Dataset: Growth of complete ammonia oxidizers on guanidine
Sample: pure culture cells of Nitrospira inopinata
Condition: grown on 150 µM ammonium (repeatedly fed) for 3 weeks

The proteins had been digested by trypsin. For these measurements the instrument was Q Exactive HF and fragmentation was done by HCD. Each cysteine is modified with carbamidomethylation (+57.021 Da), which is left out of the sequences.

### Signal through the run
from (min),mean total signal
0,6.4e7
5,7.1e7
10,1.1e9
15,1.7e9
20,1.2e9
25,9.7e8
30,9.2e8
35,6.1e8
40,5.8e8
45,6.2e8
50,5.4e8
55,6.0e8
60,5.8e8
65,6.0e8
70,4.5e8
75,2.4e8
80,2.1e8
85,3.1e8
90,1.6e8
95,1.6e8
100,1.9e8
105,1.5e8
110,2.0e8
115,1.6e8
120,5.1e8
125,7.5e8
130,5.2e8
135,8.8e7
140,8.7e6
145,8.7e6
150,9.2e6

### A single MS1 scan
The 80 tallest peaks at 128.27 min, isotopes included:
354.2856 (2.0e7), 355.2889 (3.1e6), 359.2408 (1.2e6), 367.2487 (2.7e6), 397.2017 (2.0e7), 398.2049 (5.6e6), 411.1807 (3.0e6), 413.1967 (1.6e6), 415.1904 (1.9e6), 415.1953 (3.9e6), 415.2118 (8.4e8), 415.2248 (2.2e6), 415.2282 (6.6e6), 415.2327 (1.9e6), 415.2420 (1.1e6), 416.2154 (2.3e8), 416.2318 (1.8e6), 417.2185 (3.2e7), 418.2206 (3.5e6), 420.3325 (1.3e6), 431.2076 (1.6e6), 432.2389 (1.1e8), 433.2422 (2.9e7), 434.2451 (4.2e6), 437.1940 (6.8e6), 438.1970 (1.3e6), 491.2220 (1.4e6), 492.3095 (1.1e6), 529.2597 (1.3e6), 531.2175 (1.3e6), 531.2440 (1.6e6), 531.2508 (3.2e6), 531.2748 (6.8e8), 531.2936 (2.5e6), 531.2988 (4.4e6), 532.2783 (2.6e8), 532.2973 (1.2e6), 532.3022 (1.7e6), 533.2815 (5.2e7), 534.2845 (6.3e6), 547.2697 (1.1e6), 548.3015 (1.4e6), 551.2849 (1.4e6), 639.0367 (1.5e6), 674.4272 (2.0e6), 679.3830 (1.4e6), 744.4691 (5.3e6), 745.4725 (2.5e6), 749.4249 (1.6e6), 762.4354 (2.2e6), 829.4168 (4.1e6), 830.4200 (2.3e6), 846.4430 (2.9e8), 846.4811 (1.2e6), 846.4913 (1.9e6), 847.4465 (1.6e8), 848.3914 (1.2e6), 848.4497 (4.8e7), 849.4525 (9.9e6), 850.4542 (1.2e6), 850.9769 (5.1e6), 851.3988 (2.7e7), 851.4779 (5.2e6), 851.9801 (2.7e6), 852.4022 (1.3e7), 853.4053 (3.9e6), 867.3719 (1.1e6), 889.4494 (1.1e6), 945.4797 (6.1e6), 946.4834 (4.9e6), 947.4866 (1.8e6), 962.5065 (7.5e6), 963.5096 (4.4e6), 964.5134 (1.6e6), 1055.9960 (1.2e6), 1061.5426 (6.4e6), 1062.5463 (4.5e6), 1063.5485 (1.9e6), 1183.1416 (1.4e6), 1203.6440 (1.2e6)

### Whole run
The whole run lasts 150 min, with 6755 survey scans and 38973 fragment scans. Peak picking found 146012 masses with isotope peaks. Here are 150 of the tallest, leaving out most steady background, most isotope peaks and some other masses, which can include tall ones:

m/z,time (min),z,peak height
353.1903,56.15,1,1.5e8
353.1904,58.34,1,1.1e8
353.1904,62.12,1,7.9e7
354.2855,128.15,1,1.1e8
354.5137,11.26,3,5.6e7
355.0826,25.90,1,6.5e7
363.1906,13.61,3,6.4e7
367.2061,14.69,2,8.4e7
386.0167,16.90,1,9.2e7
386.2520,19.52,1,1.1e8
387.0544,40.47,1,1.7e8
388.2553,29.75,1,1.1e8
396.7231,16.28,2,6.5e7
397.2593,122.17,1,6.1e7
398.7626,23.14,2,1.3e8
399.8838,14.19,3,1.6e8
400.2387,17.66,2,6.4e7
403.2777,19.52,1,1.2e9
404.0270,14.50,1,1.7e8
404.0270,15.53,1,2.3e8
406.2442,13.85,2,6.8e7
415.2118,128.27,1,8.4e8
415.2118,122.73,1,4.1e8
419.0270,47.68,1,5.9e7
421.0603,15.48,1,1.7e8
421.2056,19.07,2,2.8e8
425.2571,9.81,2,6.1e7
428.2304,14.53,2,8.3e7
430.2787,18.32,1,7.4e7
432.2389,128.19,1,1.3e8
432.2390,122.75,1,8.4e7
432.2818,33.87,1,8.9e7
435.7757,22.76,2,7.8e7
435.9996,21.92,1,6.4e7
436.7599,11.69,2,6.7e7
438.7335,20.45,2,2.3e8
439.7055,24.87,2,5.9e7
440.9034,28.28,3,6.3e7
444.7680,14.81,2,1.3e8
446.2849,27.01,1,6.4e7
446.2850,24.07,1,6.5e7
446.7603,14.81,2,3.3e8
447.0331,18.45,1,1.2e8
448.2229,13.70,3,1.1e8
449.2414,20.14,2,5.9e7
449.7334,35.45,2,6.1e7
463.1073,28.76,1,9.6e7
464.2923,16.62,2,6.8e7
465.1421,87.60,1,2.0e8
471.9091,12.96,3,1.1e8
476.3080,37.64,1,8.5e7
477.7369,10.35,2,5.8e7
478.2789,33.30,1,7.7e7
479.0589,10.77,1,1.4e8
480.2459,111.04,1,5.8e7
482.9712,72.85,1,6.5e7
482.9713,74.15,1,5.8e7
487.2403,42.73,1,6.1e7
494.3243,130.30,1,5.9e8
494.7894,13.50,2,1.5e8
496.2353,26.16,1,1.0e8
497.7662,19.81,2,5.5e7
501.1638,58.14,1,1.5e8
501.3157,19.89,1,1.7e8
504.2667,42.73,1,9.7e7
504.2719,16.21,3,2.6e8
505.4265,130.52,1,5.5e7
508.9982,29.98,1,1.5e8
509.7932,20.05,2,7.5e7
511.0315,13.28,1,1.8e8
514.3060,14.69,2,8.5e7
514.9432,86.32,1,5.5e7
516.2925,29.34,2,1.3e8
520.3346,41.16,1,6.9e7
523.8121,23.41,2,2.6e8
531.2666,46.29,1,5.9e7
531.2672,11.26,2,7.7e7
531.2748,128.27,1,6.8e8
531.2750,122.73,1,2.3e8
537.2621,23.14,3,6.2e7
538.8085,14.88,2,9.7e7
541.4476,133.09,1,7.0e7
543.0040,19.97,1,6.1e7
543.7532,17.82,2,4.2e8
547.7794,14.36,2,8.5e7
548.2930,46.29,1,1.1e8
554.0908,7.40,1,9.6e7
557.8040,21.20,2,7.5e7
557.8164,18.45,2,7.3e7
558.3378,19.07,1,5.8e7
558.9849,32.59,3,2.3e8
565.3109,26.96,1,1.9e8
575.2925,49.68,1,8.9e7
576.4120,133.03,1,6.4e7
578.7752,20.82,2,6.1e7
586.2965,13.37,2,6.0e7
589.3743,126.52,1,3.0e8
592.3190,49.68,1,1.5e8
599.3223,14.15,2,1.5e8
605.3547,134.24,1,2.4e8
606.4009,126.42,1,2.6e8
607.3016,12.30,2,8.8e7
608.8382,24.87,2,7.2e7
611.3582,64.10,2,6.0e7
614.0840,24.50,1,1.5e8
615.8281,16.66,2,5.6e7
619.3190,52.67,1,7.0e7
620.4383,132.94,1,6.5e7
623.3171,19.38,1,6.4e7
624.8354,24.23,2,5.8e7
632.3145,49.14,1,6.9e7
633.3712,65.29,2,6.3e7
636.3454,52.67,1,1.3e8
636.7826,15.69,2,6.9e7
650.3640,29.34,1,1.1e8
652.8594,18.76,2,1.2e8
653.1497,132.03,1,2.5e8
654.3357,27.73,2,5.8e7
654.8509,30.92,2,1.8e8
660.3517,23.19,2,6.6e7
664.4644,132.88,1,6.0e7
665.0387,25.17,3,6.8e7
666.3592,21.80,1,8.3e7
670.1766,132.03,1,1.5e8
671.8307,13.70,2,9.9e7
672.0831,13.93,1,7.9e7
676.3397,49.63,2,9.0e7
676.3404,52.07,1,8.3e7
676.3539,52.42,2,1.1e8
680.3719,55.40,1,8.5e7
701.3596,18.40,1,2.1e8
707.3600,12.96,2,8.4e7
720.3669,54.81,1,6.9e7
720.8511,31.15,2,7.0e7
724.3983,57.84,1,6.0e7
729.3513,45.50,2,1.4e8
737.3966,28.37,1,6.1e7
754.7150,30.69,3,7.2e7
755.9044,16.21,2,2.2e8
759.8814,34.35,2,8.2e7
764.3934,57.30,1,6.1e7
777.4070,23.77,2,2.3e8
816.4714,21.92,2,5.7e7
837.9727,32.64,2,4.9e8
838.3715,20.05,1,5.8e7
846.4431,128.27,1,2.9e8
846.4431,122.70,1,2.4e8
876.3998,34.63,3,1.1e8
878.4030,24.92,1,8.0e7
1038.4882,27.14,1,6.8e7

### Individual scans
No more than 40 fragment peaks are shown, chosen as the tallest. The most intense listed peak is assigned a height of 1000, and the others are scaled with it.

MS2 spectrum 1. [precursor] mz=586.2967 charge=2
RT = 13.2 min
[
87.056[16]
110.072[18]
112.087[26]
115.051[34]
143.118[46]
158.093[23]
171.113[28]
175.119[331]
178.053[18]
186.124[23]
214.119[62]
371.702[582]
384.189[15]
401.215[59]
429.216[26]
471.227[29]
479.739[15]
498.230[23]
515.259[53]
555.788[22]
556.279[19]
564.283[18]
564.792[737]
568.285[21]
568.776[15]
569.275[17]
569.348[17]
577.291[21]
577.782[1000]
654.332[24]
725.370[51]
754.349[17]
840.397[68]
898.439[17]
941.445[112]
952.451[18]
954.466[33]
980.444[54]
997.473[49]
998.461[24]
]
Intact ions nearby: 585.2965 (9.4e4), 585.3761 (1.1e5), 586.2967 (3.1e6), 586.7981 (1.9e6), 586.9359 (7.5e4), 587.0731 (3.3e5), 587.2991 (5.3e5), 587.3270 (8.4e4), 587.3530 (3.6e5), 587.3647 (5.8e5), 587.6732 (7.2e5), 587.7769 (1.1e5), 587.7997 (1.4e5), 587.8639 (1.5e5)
Plausible peptides:
1. [Carbamyl]-AVTDARNPER - fairly high
Protein: YokE-like PH domain-containing protein (NITINOP_1903, A0A0S4KWS4, Candidatus Nitrospira)
Ions assigned: 175.12 = y1, 401.22 = y3, 515.26 = y4, 371.70 = y6 2+, 429.22 = y7 2+, 479.74 = y8 2+, 115.05 = b1, 214.12 = b2, 997.47 = b9, 158.09 = y1-NH3, 384.19 = y3-NH3, 498.23 = y4-NH3, 654.33 = y5-NH3, 725.37 = y6-NH3, 840.40 = y7-NH3, 941.45 = y8-NH3, 471.23 = y8-NH3 2+, 754.35 = b7-NH3, 980.44 = b9-NH3, 87.06 = a1, 186.12 = a2, 577.29 = p-H2O 2+, 577.78 = p-NH3 2+, 112.09 = imm(R-NH3)

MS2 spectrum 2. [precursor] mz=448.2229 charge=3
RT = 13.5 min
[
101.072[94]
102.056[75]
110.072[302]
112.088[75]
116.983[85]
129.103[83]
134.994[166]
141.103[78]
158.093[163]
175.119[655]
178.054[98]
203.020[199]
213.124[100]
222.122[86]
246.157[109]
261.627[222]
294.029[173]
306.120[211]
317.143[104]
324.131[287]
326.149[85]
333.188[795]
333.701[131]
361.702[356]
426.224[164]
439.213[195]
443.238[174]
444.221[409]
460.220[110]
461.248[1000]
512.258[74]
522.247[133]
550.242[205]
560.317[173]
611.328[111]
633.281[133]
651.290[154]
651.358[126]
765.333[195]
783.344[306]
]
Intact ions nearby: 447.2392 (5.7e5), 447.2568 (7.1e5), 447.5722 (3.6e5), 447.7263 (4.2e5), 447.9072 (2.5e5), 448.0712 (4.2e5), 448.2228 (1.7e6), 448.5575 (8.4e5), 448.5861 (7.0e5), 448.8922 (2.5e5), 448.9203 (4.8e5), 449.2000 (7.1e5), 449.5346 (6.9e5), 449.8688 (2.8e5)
Plausible peptides:
1. EGHPFTNVQSAR - high
Protein: Lcl C-terminal domain-containing protein (NITINOP_0132, A0A0S4KRZ4, Candidatus Nitrospira)
Ions assigned: 175.12 = y1, 246.16 = y2, 333.19 = y3, 461.25 = y4, 560.32 = y5, 324.13 = b3, 783.34 = b7, 158.09 = y1-NH3, 443.24 = y4-H2O, 444.22 = y4-NH3, 222.12 = y4-H2O 2+, 306.12 = b3-H2O, 550.24 = b5-H2O, 651.29 = b6-H2O, 326.15 = b6-H2O 2+, 765.33 = b7-H2O, 102.06 = a1, 439.21 = internal-GHPF, 460.22 = internal-PFTN, 101.07 = imm(Q), 110.07 = imm(H), 112.09 = imm(R-NH3)

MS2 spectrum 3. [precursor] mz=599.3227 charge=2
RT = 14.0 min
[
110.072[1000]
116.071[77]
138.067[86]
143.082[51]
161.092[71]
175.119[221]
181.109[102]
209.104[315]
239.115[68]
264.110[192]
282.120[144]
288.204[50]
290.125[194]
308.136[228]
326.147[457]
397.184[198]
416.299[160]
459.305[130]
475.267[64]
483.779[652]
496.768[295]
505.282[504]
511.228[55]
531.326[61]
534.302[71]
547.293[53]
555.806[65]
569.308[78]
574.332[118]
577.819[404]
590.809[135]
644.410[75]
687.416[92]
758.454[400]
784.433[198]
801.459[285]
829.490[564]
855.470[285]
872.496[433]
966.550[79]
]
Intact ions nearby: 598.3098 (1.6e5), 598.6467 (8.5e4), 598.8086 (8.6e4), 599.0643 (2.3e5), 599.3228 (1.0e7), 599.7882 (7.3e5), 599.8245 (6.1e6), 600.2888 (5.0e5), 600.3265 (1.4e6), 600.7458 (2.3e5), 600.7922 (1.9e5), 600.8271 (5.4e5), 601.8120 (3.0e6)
Plausible peptides:
1. STHANLDK[Carbamyl]IR - medium
Protein: Hydroxylamine dehydrogenase (hao, A0A0S4KTM8, Candidatus Nitrospira), if the peptide is right
Ions assigned: 175.12 = y1, 288.20 = y2, 459.31 = y3, 574.33 = y4, 687.42 = y5, 801.46 = y6, 872.50 = y7, 505.28 = y8 2+, 555.81 = y9 2+, 326.15 = b3, 397.18 = b4, 511.23 = b5, 784.43 = y6-NH3, 855.47 = y7-NH3, 496.77 = y8-NH3 2+, 547.29 = y9-NH3 2+, 308.14 = b3-H2O, 161.09 = a2, 590.81 = p-NH3 2+, 181.11 = internal-HA-CO, 209.10 = internal-HA, 239.12 = internal-TH, 110.07 = imm(H)

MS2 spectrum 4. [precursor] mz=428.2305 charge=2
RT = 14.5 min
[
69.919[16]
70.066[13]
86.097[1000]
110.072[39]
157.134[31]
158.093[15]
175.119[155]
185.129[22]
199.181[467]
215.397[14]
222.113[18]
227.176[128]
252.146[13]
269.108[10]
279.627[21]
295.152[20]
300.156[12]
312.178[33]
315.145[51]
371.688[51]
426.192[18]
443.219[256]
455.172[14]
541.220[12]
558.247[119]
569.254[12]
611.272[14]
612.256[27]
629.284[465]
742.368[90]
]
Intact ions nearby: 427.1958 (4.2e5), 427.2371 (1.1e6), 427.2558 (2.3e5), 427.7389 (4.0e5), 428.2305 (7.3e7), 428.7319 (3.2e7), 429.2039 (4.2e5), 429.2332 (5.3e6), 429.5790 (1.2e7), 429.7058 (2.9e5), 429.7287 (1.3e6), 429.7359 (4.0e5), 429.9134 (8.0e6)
Plausible peptides:
1. LLADMHR - high
Protein: Peroxiredoxin (NITINOP_0519, A0A0S4KMA8, Candidatus Nitrospira)
Ions assigned: 175.12 = y1, 312.18 = y2, 443.22 = y3, 558.25 = y4, 279.63 = y4 2+, 629.28 = y5, 315.15 = y5 2+, 742.37 = y6, 371.69 = y6 2+, 227.18 = b2, 158.09 = y1-NH3, 295.15 = y2-NH3, 426.19 = y3-NH3, 541.22 = y4-NH3, 611.27 = y5-H2O, 612.26 = y5-NH3, 199.18 = a2, 157.13 = internal-LA-CO, 185.13 = internal-LA, 269.11 = internal-MH, 300.16 = internal-LAD, 455.17 = internal-ADMH, 86.10 = imm(L/I), 110.07 = imm(H)

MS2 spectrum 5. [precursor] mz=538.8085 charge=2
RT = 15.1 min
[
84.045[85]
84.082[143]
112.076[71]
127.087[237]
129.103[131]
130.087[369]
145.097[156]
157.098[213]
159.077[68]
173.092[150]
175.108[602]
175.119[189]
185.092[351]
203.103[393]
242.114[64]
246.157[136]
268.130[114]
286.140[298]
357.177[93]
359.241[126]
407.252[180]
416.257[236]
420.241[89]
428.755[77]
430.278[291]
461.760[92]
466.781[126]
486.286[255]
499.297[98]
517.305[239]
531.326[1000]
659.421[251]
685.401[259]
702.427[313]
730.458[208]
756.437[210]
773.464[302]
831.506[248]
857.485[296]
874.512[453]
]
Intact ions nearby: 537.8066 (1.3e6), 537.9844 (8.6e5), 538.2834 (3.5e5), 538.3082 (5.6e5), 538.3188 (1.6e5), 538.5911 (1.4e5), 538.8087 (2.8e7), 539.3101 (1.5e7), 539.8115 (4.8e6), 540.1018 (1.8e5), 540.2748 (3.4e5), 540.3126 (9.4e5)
Plausible peptides:
1. TTTAK[Carbamyl]TALAR - fairly high
Protein: Putative ABC-type transport system, ATPase and permease component (NITINOP_0489, A0A0S4KQ57, Candidatus Nitrospira)
Ions assigned: 175.12 = y1, 246.16 = y2, 359.24 = y3, 430.28 = y4, 531.33 = y5, 702.43 = y6, 773.46 = y7, 874.51 = y8, 203.10 = b2, 685.40 = y6-NH3, 756.44 = y7-NH3, 857.49 = y8-NH3, 428.76 = y8-H2O 2+, 185.09 = b2-H2O, 286.14 = b3-H2O, 357.18 = b4-H2O, 175.11 = a2, 145.10 = internal-TA-CO, 173.09 = internal-TA

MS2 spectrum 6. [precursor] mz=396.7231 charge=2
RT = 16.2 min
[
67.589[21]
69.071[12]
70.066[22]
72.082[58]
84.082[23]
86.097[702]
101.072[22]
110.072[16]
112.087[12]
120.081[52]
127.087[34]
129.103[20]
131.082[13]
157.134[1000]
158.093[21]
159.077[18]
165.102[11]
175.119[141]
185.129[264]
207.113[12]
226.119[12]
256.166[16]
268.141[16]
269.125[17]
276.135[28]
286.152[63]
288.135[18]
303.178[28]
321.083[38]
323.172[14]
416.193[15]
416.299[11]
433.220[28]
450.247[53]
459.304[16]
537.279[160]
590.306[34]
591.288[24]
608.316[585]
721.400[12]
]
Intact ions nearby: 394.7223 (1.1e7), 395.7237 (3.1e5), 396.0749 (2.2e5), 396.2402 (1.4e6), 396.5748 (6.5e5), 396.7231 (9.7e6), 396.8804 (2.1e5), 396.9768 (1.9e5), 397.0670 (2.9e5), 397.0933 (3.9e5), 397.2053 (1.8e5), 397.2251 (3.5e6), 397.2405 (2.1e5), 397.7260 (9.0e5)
Plausible peptides:
1. AIASFQR - high
Protein: Methylamine utilization protein MauG (ccpA, A0A0S4KVN1, Candidatus Nitrospira)
Ions assigned: 175.12 = y1, 303.18 = y2, 450.25 = y3, 537.28 = y4, 608.32 = y5, 721.40 = y6, 185.13 = b2, 256.17 = b3, 158.09 = y1-NH3, 286.15 = y2-NH3, 433.22 = y3-NH3, 590.31 = y5-H2O, 591.29 = y5-NH3, 157.13 = a2, 131.08 = internal-AS-CO, 159.08 = internal-AS, 276.14 = internal-FQ, 86.10 = imm(L/I), 101.07 = imm(Q), 112.09 = imm(R-NH3), 120.08 = imm(F)

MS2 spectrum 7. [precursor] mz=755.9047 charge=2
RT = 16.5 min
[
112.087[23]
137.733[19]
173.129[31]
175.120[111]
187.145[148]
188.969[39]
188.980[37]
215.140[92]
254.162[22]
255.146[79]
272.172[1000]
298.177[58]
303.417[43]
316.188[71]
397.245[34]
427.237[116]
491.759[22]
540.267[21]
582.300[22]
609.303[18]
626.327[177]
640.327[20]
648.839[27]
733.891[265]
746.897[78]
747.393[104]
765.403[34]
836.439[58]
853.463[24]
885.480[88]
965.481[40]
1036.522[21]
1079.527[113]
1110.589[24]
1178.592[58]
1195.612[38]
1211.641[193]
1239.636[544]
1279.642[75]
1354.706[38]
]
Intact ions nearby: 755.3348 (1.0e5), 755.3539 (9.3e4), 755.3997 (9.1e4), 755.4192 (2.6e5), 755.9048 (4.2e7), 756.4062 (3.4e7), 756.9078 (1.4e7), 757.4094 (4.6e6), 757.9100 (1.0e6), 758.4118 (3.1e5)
Plausible peptides:
1. TLTVNEARPQEPR - high
Protein: Putative RNA-binding protein RbpA (rbpA, A0A0S4KYE4, Candidatus Nitrospira)
Ions assigned: 175.12 = y1, 272.17 = y2, 626.33 = y5, 853.46 = y7, 427.24 = y7 2+, 491.76 = y8 2+, 1195.61 = y10, 648.84 = y11 2+, 215.14 = b2, 316.19 = b3, 885.48 = b8, 1110.59 = b10, 1239.64 = b11, 254.16 = y2-H2O, 255.15 = y2-NH3, 609.30 = y5-NH3, 765.40 = y6-NH3, 836.44 = y7-NH3, 965.48 = y8-NH3, 1079.53 = y9-NH3, 540.27 = y9-NH3 2+, 1178.59 = y10-NH3, 1279.64 = y11-NH3, 298.18 = b3-H2O, 397.25 = b4-H2O, 640.33 = b6-H2O, 187.15 = a2, 1211.64 = a11, 746.90 = p-H2O 2+, 747.39 = p-NH3 2+, 112.09 = imm(R-NH3)

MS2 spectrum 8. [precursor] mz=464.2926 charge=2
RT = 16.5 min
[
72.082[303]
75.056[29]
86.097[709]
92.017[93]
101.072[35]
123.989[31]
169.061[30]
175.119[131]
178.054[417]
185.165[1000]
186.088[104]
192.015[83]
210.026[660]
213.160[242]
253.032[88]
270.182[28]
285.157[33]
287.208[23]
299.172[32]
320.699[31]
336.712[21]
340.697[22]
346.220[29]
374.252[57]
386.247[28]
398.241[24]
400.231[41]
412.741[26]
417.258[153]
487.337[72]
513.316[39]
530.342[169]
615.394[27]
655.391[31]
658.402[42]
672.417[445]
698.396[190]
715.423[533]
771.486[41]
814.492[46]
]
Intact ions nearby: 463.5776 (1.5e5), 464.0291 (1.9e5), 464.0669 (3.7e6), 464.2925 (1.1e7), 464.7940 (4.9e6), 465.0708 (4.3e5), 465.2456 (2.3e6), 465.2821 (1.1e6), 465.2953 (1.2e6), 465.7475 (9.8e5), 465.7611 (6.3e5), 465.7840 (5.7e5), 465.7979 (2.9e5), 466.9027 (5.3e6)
Plausible peptides:
1. LVGQIAK[Carbamyl]R - fairly high
Protein: Chaperone protein DnaK (dnaK, A0A0S4KWA8, Candidatus Nitrospira)
Ions assigned: 175.12 = y1, 346.22 = y2, 417.26 = y3, 530.34 = y4, 658.40 = y5, 715.42 = y6, 814.49 = y7, 213.16 = b2, 270.18 = b3, 398.24 = b4, 400.23 = y3-NH3, 513.32 = y4-NH3, 698.40 = y6-NH3, 185.17 = a2, 186.09 = internal-GQ, 285.16 = internal-VGQ, 299.17 = internal-GQI, 72.08 = imm(V), 86.10 = imm(L/I), 101.07 = imm(Q)

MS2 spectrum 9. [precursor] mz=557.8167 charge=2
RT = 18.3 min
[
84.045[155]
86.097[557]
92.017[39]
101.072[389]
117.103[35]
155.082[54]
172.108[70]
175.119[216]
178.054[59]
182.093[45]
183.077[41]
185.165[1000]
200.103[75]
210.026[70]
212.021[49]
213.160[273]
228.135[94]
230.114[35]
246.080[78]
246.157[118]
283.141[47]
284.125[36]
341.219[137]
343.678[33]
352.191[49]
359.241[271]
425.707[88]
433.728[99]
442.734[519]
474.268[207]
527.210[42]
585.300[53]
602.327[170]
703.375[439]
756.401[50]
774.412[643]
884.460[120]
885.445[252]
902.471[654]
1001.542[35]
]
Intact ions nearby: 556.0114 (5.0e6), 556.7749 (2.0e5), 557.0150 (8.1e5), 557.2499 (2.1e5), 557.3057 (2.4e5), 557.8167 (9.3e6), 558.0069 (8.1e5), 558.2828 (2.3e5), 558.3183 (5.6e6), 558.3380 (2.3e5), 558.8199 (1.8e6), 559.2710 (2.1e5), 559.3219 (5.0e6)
Plausible peptides:
1. LVQATQDLAR - high
Protein: Toluene efflux pump periplasmic linker protein TtgA (ttgA, A0A0S4KRY5, Candidatus Nitrospira)
Ions assigned: 175.12 = y1, 246.16 = y2, 359.24 = y3, 474.27 = y4, 602.33 = y5, 703.38 = y6, 352.19 = y6 2+, 774.41 = y7, 902.47 = y8, 1001.54 = y9, 213.16 = b2, 341.22 = b3, 585.30 = y5-NH3, 343.68 = y6-NH3 2+, 884.46 = y8-H2O, 885.45 = y8-NH3, 442.73 = y8-H2O 2+, 185.17 = a2, 172.11 = internal-QA-CO, 200.10 = internal-QA, 228.14 = internal-VQ, 230.11 = internal-TQ, 84.05 = imm(Q-NH3), 86.10 = imm(L/I), 101.07 = imm(Q)

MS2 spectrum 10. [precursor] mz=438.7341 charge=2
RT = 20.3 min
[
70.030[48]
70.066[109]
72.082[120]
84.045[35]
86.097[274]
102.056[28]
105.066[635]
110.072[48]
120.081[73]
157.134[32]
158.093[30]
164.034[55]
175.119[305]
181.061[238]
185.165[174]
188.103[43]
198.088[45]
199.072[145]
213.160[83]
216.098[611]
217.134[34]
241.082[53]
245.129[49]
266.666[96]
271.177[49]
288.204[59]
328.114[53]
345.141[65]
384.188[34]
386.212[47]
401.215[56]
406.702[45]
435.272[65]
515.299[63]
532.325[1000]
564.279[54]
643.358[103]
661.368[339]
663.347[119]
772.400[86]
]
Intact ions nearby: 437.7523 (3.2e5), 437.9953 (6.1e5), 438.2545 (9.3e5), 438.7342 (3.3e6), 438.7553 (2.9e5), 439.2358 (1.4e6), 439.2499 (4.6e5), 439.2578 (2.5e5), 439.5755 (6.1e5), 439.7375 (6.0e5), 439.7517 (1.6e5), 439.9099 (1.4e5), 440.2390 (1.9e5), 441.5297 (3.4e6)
Plausible peptides:
1. SQEPFLR - high
Protein: Ammonia monooxygenase, subunit B (amoB, A0A0S4KWM9, Candidatus Nitrospira)
Ions assigned: 175.12 = y1, 288.20 = y2, 435.27 = y3, 532.33 = y4, 266.67 = y4 2+, 661.37 = y5, 216.10 = b2, 345.14 = b3, 158.09 = y1-NH3, 271.18 = y2-NH3, 515.30 = y4-NH3, 643.36 = y5-H2O, 772.40 = y6-NH3, 386.21 = y6-H2O 2+, 198.09 = b2-H2O, 199.07 = b2-NH3, 328.11 = b3-NH3, 188.10 = a2, 217.13 = internal-PF-CO, 245.13 = internal-PF, 70.07 = imm(P), 84.05 = imm(E-H2O), 86.10 = imm(L/I), 102.06 = imm(E), 120.08 = imm(F)

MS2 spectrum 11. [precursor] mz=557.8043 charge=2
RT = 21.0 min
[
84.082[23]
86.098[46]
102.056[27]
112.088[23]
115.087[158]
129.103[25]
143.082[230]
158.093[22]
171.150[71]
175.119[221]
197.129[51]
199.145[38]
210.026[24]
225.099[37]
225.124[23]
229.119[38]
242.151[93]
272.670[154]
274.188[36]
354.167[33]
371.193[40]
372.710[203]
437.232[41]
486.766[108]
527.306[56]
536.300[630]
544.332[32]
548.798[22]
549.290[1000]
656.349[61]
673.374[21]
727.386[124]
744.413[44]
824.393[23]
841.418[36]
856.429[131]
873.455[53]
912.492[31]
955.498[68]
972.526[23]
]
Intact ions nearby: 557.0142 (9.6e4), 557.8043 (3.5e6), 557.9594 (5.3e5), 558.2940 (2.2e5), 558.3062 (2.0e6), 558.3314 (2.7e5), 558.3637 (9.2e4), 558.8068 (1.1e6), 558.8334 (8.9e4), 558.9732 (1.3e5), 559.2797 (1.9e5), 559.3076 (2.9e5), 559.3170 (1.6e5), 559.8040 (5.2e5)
Plausible peptides:
1. [Carbamyl]-VVEAENRVR - fairly high
Protein: Putative Efflux transporter, membrane fusion protein (NITINOP_0488, A0A0S4KQK5, Candidatus Nitrospira)
Ions assigned: 175.12 = y1, 274.19 = y2, 544.33 = y4, 272.67 = y4 2+, 673.37 = y5, 744.41 = y6, 372.71 = y6 2+, 873.46 = y7, 437.23 = y7 2+, 972.53 = y8, 486.77 = y8 2+, 143.08 = b1, 242.15 = b2, 371.19 = b3, 841.42 = b7, 158.09 = y1-NH3, 527.31 = y4-NH3, 656.35 = y5-NH3, 727.39 = y6-NH3, 856.43 = y7-NH3, 955.50 = y8-NH3, 824.39 = b7-NH3, 115.09 = a1, 548.80 = p-H2O 2+, 549.29 = p-NH3 2+, 229.12 = internal-VE, 102.06 = imm(E), 112.09 = imm(R-NH3)

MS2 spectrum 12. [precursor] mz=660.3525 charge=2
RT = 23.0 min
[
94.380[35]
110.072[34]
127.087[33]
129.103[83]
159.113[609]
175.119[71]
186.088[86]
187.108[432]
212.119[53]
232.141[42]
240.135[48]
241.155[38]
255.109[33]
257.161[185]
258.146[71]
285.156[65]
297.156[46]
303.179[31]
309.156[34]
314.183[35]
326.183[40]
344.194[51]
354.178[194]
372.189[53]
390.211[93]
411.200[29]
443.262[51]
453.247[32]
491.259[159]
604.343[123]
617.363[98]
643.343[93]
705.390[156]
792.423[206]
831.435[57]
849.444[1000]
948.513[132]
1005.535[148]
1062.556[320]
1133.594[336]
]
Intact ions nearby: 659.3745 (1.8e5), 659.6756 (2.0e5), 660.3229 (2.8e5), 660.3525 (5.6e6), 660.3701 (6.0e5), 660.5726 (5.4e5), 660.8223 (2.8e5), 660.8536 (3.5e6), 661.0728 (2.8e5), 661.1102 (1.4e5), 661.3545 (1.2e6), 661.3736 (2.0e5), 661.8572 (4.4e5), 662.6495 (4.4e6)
Plausible peptides:
1. SVAGGVGSTLTSAGR - high
Protein: Putative Iron(III) dicitrate transport protein FecA (NITINOP_1884, A0A0S4KUJ1, Candidatus Nitrospira)
Ions assigned: 175.12 = y1, 232.14 = y2, 303.18 = y3, 390.21 = y4, 491.26 = y5, 604.34 = y6, 705.39 = y7, 792.42 = y8, 849.44 = y9, 948.51 = y10, 1005.54 = y11, 1062.56 = y12, 1133.59 = y13, 187.11 = b2, 258.15 = b3, 372.19 = b5, 344.19 = y7-H2O 2+, 831.44 = y9-H2O, 240.14 = b3-H2O, 297.16 = b4-H2O, 354.18 = b5-H2O, 453.25 = b6-H2O, 159.11 = a2, 186.09 = internal-AGG, 285.16 = internal-VAGG

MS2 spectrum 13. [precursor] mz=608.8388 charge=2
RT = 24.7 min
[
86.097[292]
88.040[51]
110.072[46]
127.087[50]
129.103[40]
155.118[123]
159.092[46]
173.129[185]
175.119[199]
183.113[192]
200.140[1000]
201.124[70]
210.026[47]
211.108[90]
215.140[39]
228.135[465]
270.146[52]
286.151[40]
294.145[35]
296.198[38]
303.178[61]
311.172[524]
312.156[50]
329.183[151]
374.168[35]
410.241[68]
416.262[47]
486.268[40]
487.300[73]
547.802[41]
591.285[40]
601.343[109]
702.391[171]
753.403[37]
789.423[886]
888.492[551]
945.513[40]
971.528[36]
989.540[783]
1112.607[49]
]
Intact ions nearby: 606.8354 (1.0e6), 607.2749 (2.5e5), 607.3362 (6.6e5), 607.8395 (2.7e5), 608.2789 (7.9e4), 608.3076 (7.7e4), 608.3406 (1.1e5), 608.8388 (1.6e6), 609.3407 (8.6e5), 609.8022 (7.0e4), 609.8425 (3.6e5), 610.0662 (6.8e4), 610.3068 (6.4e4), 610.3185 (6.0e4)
Plausible peptides:
1. NLTVSTNALQR - high
Protein: Flagellin (hag, A0A0S4KVJ2, Candidatus Nitrospira)
Ions assigned: 175.12 = y1, 303.18 = y2, 416.26 = y3, 487.30 = y4, 601.34 = y5, 702.39 = y6, 789.42 = y7, 888.49 = y8, 989.54 = y9, 228.14 = b2, 329.18 = b3, 286.15 = y2-NH3, 971.53 = y9-H2O, 486.27 = y9-H2O 2+, 211.11 = b2-NH3, 311.17 = b3-H2O, 312.16 = b3-NH3, 410.24 = b4-H2O, 200.14 = a2, 173.13 = internal-TV-CO, 183.11 = internal-TV-H2O, 201.12 = internal-TV, 215.14 = internal-LT, 374.17 = internal-STNA, 86.10 = imm(L/I)

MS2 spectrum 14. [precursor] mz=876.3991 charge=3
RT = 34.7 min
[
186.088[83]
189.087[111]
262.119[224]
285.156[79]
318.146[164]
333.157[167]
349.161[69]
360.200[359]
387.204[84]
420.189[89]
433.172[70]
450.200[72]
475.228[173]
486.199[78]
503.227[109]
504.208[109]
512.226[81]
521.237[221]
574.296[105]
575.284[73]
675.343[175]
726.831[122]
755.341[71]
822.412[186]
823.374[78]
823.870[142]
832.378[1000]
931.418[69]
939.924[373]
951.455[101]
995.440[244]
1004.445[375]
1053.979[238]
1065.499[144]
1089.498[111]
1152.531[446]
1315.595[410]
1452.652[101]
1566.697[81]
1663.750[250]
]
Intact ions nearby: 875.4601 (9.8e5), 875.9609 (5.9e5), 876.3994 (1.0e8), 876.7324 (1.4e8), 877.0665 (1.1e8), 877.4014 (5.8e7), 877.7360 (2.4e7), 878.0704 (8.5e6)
Plausible peptides:
1. TSFNAVEGASPGGHYSNEFTVDNAR - high
Protein: Short chain amide porin (NITINOP_2921, A0A0S4KUZ2, Candidatus Nitrospira)
Ions assigned: 360.20 = y3, 475.23 = y4, 574.30 = y5, 675.34 = y6, 822.41 = y7, 951.46 = y8, 1065.50 = y9, 1152.53 = y10, 1315.60 = y11, 1452.65 = y12, 726.83 = y12 2+, 755.34 = y13 2+, 1566.70 = y14, 1663.75 = y15, 832.38 = y15 2+, 939.92 = y18 2+, 1004.45 = y19 2+, 1053.98 = y20 2+, 1089.50 = y21 2+, 189.09 = b2, 450.20 = b4, 521.24 = b5, 823.37 = y15-H2O 2+, 823.87 = y15-NH3 2+, 931.42 = y18-NH3 2+, 995.44 = y19-H2O 2+, 318.15 = b3-H2O, 433.17 = b4-NH3, 503.23 = b5-H2O, 504.21 = b5-NH3, 186.09 = internal-NA, 262.12 = internal-FN, 285.16 = internal-NAV, 333.16 = internal-FNA, 349.16 = internal-PGGH, 420.19 = internal-SFNA, 512.23 = internal-PGGHY

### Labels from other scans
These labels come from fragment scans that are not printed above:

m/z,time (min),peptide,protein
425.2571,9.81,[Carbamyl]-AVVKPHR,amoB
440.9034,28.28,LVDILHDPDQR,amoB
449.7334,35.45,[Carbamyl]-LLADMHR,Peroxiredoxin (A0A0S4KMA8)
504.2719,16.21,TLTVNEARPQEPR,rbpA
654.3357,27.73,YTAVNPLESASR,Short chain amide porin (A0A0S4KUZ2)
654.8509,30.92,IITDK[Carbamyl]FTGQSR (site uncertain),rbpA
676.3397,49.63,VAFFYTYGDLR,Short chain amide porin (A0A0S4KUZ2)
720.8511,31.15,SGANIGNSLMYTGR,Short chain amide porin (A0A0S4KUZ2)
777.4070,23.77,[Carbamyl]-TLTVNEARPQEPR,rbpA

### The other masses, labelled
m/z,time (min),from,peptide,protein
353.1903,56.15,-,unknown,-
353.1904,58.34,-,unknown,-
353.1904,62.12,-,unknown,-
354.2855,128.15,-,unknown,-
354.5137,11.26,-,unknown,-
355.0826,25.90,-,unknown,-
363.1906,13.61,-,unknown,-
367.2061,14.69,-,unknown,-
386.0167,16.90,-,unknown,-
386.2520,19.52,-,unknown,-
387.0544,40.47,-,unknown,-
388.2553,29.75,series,"probably an ethoxylated polymer, one of a series with steps of C2H4O",-
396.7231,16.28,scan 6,AIASFQR,ccpA
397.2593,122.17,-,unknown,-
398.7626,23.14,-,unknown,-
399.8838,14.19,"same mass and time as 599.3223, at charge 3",STHANLDK[Carbamyl]IR (uncertain),"hao, if the peptide is right"
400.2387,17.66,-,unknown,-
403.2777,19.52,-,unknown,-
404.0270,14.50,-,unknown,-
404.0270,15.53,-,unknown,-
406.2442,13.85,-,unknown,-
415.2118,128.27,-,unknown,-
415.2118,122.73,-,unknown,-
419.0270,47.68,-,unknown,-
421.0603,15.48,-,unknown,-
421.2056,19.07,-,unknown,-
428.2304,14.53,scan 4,LLADMHR,Peroxiredoxin (A0A0S4KMA8)
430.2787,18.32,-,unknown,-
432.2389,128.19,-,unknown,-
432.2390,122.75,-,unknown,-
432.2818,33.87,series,"probably an ethoxylated polymer, one of a series with steps of C2H4O",-
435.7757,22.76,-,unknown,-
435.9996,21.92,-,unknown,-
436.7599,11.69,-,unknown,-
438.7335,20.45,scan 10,SQEPFLR,amoB
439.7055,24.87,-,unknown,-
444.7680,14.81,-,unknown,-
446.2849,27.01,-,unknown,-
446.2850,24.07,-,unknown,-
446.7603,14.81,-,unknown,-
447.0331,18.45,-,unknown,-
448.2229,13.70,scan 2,EGHPFTNVQSAR,Lcl C-terminal domain-containing protein (A0A0S4KRZ4)
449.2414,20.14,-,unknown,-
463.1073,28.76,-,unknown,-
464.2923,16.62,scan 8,LVGQIAK[Carbamyl]R,dnaK
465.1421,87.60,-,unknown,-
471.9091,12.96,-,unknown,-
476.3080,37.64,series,"probably an ethoxylated polymer, one of a series with steps of C2H4O",-
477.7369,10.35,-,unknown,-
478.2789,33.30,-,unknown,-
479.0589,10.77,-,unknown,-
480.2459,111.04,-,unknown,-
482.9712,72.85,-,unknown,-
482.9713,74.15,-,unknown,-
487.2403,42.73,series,"probably an ethoxylated polymer, one of a series with steps of C2H4O",-
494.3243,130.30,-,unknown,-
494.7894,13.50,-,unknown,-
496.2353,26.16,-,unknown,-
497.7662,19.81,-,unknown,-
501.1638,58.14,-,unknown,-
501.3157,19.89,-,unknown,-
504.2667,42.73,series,"probably an ethoxylated polymer, one of a series with steps of C2H4O",-
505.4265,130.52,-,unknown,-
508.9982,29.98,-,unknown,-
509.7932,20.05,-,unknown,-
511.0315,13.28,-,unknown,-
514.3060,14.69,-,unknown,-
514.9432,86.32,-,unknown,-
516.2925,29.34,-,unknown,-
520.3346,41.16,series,"probably an ethoxylated polymer, one of a series with steps of C2H4O",-
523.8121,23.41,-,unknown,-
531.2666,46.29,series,"probably an ethoxylated polymer, one of a series with steps of C2H4O",-
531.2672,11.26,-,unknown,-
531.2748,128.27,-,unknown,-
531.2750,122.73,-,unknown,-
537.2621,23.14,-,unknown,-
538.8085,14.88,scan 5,TTTAK[Carbamyl]TALAR,"Putative ABC-type transport system, ATPase and permease component (A0A0S4KQ57)"
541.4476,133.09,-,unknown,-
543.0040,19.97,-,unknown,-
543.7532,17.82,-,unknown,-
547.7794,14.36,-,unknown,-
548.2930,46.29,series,"probably an ethoxylated polymer, one of a series with steps of C2H4O",-
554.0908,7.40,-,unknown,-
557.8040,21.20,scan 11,[Carbamyl]-VVEAENRVR,"Putative Efflux transporter, membrane fusion protein (A0A0S4KQK5)"
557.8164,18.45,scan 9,LVQATQDLAR,ttgA
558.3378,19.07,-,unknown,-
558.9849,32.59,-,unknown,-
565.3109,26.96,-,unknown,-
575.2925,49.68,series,"probably an ethoxylated polymer, one of a series with steps of C2H4O",-
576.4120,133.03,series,"probably an ethoxylated polymer, one of a series with steps of C2H4O",-
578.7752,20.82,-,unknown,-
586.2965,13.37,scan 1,[Carbamyl]-AVTDARNPER,YokE-like PH domain-containing protein (A0A0S4KWS4)
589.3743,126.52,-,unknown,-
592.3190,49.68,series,"probably an ethoxylated polymer, one of a series with steps of C2H4O",-
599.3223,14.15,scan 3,STHANLDK[Carbamyl]IR (uncertain),"hao, if the peptide is right"
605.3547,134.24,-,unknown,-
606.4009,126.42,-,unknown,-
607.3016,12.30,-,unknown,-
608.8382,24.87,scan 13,NLTVSTNALQR,hag
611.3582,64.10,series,"probably an ethoxylated polymer, one of a series with steps of C2H4O",-
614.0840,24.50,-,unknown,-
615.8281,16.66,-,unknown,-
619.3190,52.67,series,"probably an ethoxylated polymer, one of a series with steps of C2H4O",-
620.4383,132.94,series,"probably an ethoxylated polymer, one of a series with steps of C2H4O",-
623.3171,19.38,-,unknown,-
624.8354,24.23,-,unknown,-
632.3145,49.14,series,"probably an ethoxylated polymer, one of a series with steps of C2H4O",-
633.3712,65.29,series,"probably an ethoxylated polymer, one of a series with steps of C2H4O",-
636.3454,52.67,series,"probably an ethoxylated polymer, one of a series with steps of C2H4O",-
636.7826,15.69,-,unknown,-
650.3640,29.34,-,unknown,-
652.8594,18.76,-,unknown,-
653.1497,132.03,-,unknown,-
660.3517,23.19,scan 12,SVAGGVGSTLTSAGR,Putative Iron(III) dicitrate transport protein FecA (A0A0S4KUJ1)
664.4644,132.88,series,"probably an ethoxylated polymer, one of a series with steps of C2H4O",-
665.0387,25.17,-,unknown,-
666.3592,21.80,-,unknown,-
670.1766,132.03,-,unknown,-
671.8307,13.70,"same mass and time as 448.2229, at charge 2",EGHPFTNVQSAR,Lcl C-terminal domain-containing protein (A0A0S4KRZ4)
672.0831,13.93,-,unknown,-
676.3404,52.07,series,"probably an ethoxylated polymer, one of a series with steps of C2H4O",-
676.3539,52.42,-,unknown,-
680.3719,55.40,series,"probably an ethoxylated polymer, one of a series with steps of C2H4O",-
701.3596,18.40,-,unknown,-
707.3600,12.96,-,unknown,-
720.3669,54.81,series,"probably an ethoxylated polymer, one of a series with steps of C2H4O",-
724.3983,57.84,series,"probably an ethoxylated polymer, one of a series with steps of C2H4O",-
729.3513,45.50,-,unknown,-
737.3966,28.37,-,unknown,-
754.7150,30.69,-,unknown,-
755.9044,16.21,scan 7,TLTVNEARPQEPR,rbpA
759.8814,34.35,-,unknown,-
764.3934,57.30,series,"probably an ethoxylated polymer, one of a series with steps of C2H4O",-
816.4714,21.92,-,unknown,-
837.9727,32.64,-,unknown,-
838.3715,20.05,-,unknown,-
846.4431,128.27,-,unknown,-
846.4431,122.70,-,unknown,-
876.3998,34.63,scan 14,TSFNAVEGASPGGHYSNEFTVDNAR,Short chain amide porin (A0A0S4KUZ2)
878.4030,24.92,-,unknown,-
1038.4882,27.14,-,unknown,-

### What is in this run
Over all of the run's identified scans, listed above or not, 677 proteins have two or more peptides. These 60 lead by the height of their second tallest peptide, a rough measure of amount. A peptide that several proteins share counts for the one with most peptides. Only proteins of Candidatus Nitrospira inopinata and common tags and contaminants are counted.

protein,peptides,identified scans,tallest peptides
"Putative RNA-binding protein RbpA (rbpA, A0A0S4KYE4, Candidatus Nitrospira)",12,33,2.6e8 1.8e8 3.4e7
"Short chain amide porin (NITINOP_2921, A0A0S4KUZ2, Candidatus Nitrospira)",36,122,1.1e8 9.0e7 7.0e7
"Putative Efflux transporter, membrane fusion protein (NITINOP_0488, A0A0S4KQK5, Candidatus Nitrospira)",26,46,8.5e7 7.5e7 3.3e7
"Ammonia monooxygenase, subunit B (amoB, A0A0S4KWM9, Candidatus Nitrospira)",34,66,2.3e8 6.3e7 6.1e7
"Putative Iron(III) dicitrate transport protein FecA (NITINOP_1884, A0A0S4KUJ1, Candidatus Nitrospira)",58,124,6.6e7 5.3e7 5.1e7
"Nitrite oxidoreductase, alpha subunit (nxrA, A0A0S4KRS1, Candidatus Nitrospira)",50,97,5.1e7 4.9e7 3.2e7
"Uncharacterized protein (NITINOP_1582, A0A0S4KTC6, Candidatus Nitrospira)",27,43,5.8e7 4.6e7 2.7e7
"Plastocyanin-like domain-containing protein (NITINOP_0723, A0A0S4KVS0, Candidatus Nitrospira)",46,96,4.6e7 4.3e7 3.1e7
"Putative Outer membrane protein, OmpA/MotB family (NITINOP_3176, A0A0S4L0I5, Candidatus Nitrospira)",26,46,4.6e7 3.9e7 3.7e7
"Putative ABC-type transport system, ATPase and permease component (NITINOP_0489, A0A0S4KQ57, Candidatus Nitrospira)",14,26,9.7e7 3.9e7 1.6e7
"Toluene efflux pump periplasmic linker protein TtgA (ttgA, A0A0S4KRY5, Candidatus Nitrospira)",17,30,7.3e7 3.3e7 1.8e7
"Elongation factor Tu (tufB, A0A0S4KU72, Candidatus Nitrospira)",12,15,3.7e7 3.3e7 8.5e6
"Putative Vitamin B12 transporter BtuB (NITINOP_2550, A0A0S4L0I7, Candidatus Nitrospira)",30,64,4.0e7 3.2e7 2.3e7
"Flagellin (hag, A0A0S4KVJ2, Candidatus Nitrospira)",15,27,7.2e7 3.2e7 1.0e7
"Protease Do (degP, A0A0S4KWP4, Candidatus Nitrospira)",13,22,4.4e7 3.2e7 5.0e6
"Hydroxylamine dehydrogenase (hao, A0A0S4KTM8, Candidatus Nitrospira)",10,21,1.5e8 3.2e7 3.2e6
"Methylamine utilization protein MauG (ccpA, A0A0S4KVN1, Candidatus Nitrospira)",11,19,6.5e7 3.1e7 2.8e7
"VPLPA-CTERM sorting domain-containing protein (NITINOP_0444, A0A0S4KLV6, Candidatus Nitrospira)",13,19,4.0e7 3.0e7 1.2e7
"Ammonia monooxygenase, subunit A (amoA, A0A0S4KUL9, Candidatus Nitrospira)",5,10,3.5e7 2.9e7 1.7e7
"Trypsin (P00761, Sus scrofa), a common contaminant",4,9,3.3e7 2.8e7 5.4e6
"Serine protease (NITINOP_1488, A0A0S4KRT8, Candidatus Nitrospira)",24,44,4.1e7 2.6e7 1.9e7
"Cysteine desulfurase IscS (iscS, A0A0S4KQP1, Candidatus Nitrospira)",15,25,4.2e7 2.5e7 1.5e7
"Keratin, type I cytoskeletal 9 (KRT9, P35527, Homo sapiens), a common contaminant",15,27,5.0e7 2.1e7 1.1e7
"Chaperone protein DnaK (dnaK, A0A0S4KWA8, Candidatus Nitrospira)",17,30,6.8e7 2.0e7 1.6e7
"Urease subunit alpha (ureC, A0A0S4KV95, Candidatus Nitrospira)",16,29,3.7e7 2.0e7 1.7e7
"Chlorite dismutase (cld, A0A0S4KKY5, Candidatus Nitrospira)",13,24,4.9e7 2.0e7 1.7e7
"Outer membrane protein OprM (oprM, A0A0S4KS28, Candidatus Nitrospira)",30,59,2.2e7 1.9e7 1.5e7
"RsbT co-antagonist protein RsbRD N-terminal domain-containing protein (NITINOP_2676, A0A0S4KW83, Candidatus Nitrospira)",10,18,2.3e7 1.9e7 1.7e7
"Keratin, type II cytoskeletal 1 (KRT1, P04264, Homo sapiens), a common contaminant",32,50,1.8e7 1.8e7 1.0e7
"Putative Ferredoxin-NADP(+) reductase (NITINOP_2791, A0A0S4KTH1, Candidatus Nitrospira)",8,13,1.9e7 1.7e7 6.6e6
"DNA-directed RNA polymerase subunit beta (rpoB, A0A0S4KTQ2, Candidatus Nitrospira)",29,41,1.9e7 1.6e7 1.1e7
"Multidrug efflux system protein (acrB, A0A0S4KMK0, Candidatus Nitrospira)",21,34,1.9e7 1.6e7 5.7e6
"Keratin, type II cytoskeletal 2 epidermal (KRT2, P35908, Homo sapiens), a common contaminant",18,28,1.7e7 1.6e7 1.1e7
"Hemerythrin-like domain-containing protein (NITINOP_0167, A0A0S4KLA6, Candidatus Nitrospira)",15,31,4.2e7 1.5e7 9.3e6
"Nitrate oxidoreductase, beta subunit (nxrB, A0A0S4KR75, Candidatus Nitrospira)",17,27,2.1e7 1.5e7 1.2e7
"YCII-related domain-containing protein (NITINOP_1533, A0A0S4KPZ8, Candidatus Nitrospira)",10,20,3.0e7 1.4e7 1.1e7
"Putative Outer membrane efflux protein (NITINOP_0490, A0A0S4KQM6, Candidatus Nitrospira)",15,23,4.7e7 1.3e7 1.2e7
"aldehyde dehydrogenase (NAD(+)) (NITINOP_2690, A0A0S4KWV5, Candidatus Nitrospira)",10,21,1.4e7 1.3e7 6.7e6
"Polyribonucleotide nucleotidyltransferase (pnp, A0A0S4KMU0, Candidatus Nitrospira)",15,26,2.8e7 1.2e7 1.2e7
"ATP synthase subunit beta (atpD, A0A0S4KNY5, Candidatus Nitrospira)",10,26,1.4e7 1.2e7 1.0e7
"DNA-directed RNA polymerase subunit alpha (rpoA, A0A0S4KU95, Candidatus Nitrospira)",10,19,1.8e7 1.2e7 1.1e7
"Ferritin/DPS domain-containing protein (NITINOP_1435, A0A0S4KTB6, Candidatus Nitrospira)",8,12,2.7e7 1.2e7 6.4e6
"Peroxiredoxin (NITINOP_0519, A0A0S4KMA8, Candidatus Nitrospira)",4,9,8.3e7 1.2e7 1.4e6
"DUF465 domain-containing protein (NITINOP_2798, A0A0S4KX20, Candidatus Nitrospira)",5,8,1.6e7 1.2e7 1.1e6
"fructose-bisphosphate aldolase (fbaB, A0A0S4KUF4, Candidatus Nitrospira)",8,16,1.3e7 1.1e7 7.7e6
"ATP-dependent Clp protease proteolytic subunit (clpP, A0A0S4KRV9, Candidatus Nitrospira)",6,8,2.3e7 1.1e7 9.2e6
"Uncharacterized protein (NITINOP_1487, A0A0S4KTJ8, Candidatus Nitrospira)",5,5,1.2e7 1.1e7 2.5e6
"DNA-directed RNA polymerase subunit beta' (rpoC, A0A0S4KU45, Candidatus Nitrospira)",25,35,1.2e7 1.0e7 6.0e6
"ATP synthase subunit alpha (atpA, A0A0S4KSK2, Candidatus Nitrospira)",6,8,1.1e7 1.0e7 2.2e6
"Uncharacterized protein (NITINOP_1648, A0A0S4KS99, Candidatus Nitrospira)",7,26,1.9e7 9.8e6 7.5e6
"Lipoprotein (NITINOP_2189, A0A0S4KUY4, Candidatus Nitrospira)",10,15,1.4e7 9.8e6 3.2e6
"Isocitrate dehydrogenase [NADP] (idh, A0A0S4KL79, Candidatus Nitrospira)",12,18,2.5e7 9.7e6 5.4e6
"Heme-binding protein (NITINOP_2709, A0A0S4KT87, Candidatus Nitrospira)",4,8,1.4e7 9.6e6 4.9e5
"Glucose-6-phosphate 1-dehydrogenase (zwf, A0A0S4KR21, Candidatus Nitrospira)",11,20,1.1e7 9.4e6 7.0e6
"Multicopper oxidase (NITINOP_1014, A0A0S4KPR2, Candidatus Nitrospira)",31,49,1.2e7 9.2e6 4.9e6
"Sulfatase-modifying factor enzyme-like domain-containing protein (NITINOP_0602, A0A0S4KQG7, Candidatus Nitrospira)",10,15,2.0e7 9.2e6 2.4e6
"2-oxoglutarate:ferredoxin oxidoredutase alpha subunit (forA, A0A0S4KPW9, Candidatus Nitrospira)",14,23,3.8e7 9.1e6 8.4e6
"Uncharacterized protein (NITINOP_1581, A0A0S4KQ46, Candidatus Nitrospira)",16,23,1.0e7 8.8e6 5.1e6
"Iron-binding zinc finger CDGSH type domain-containing protein (NITINOP_0170, A0A0S4KPR7, Candidatus Nitrospira)",4,5,3.5e7 8.5e6 1.9e6
"EfeO-type cupredoxin-like domain-containing protein (NITINOP_0638, A0A0S4KQI3, Candidatus Nitrospira)",11,17,1.9e7 8.4e6 3.5e6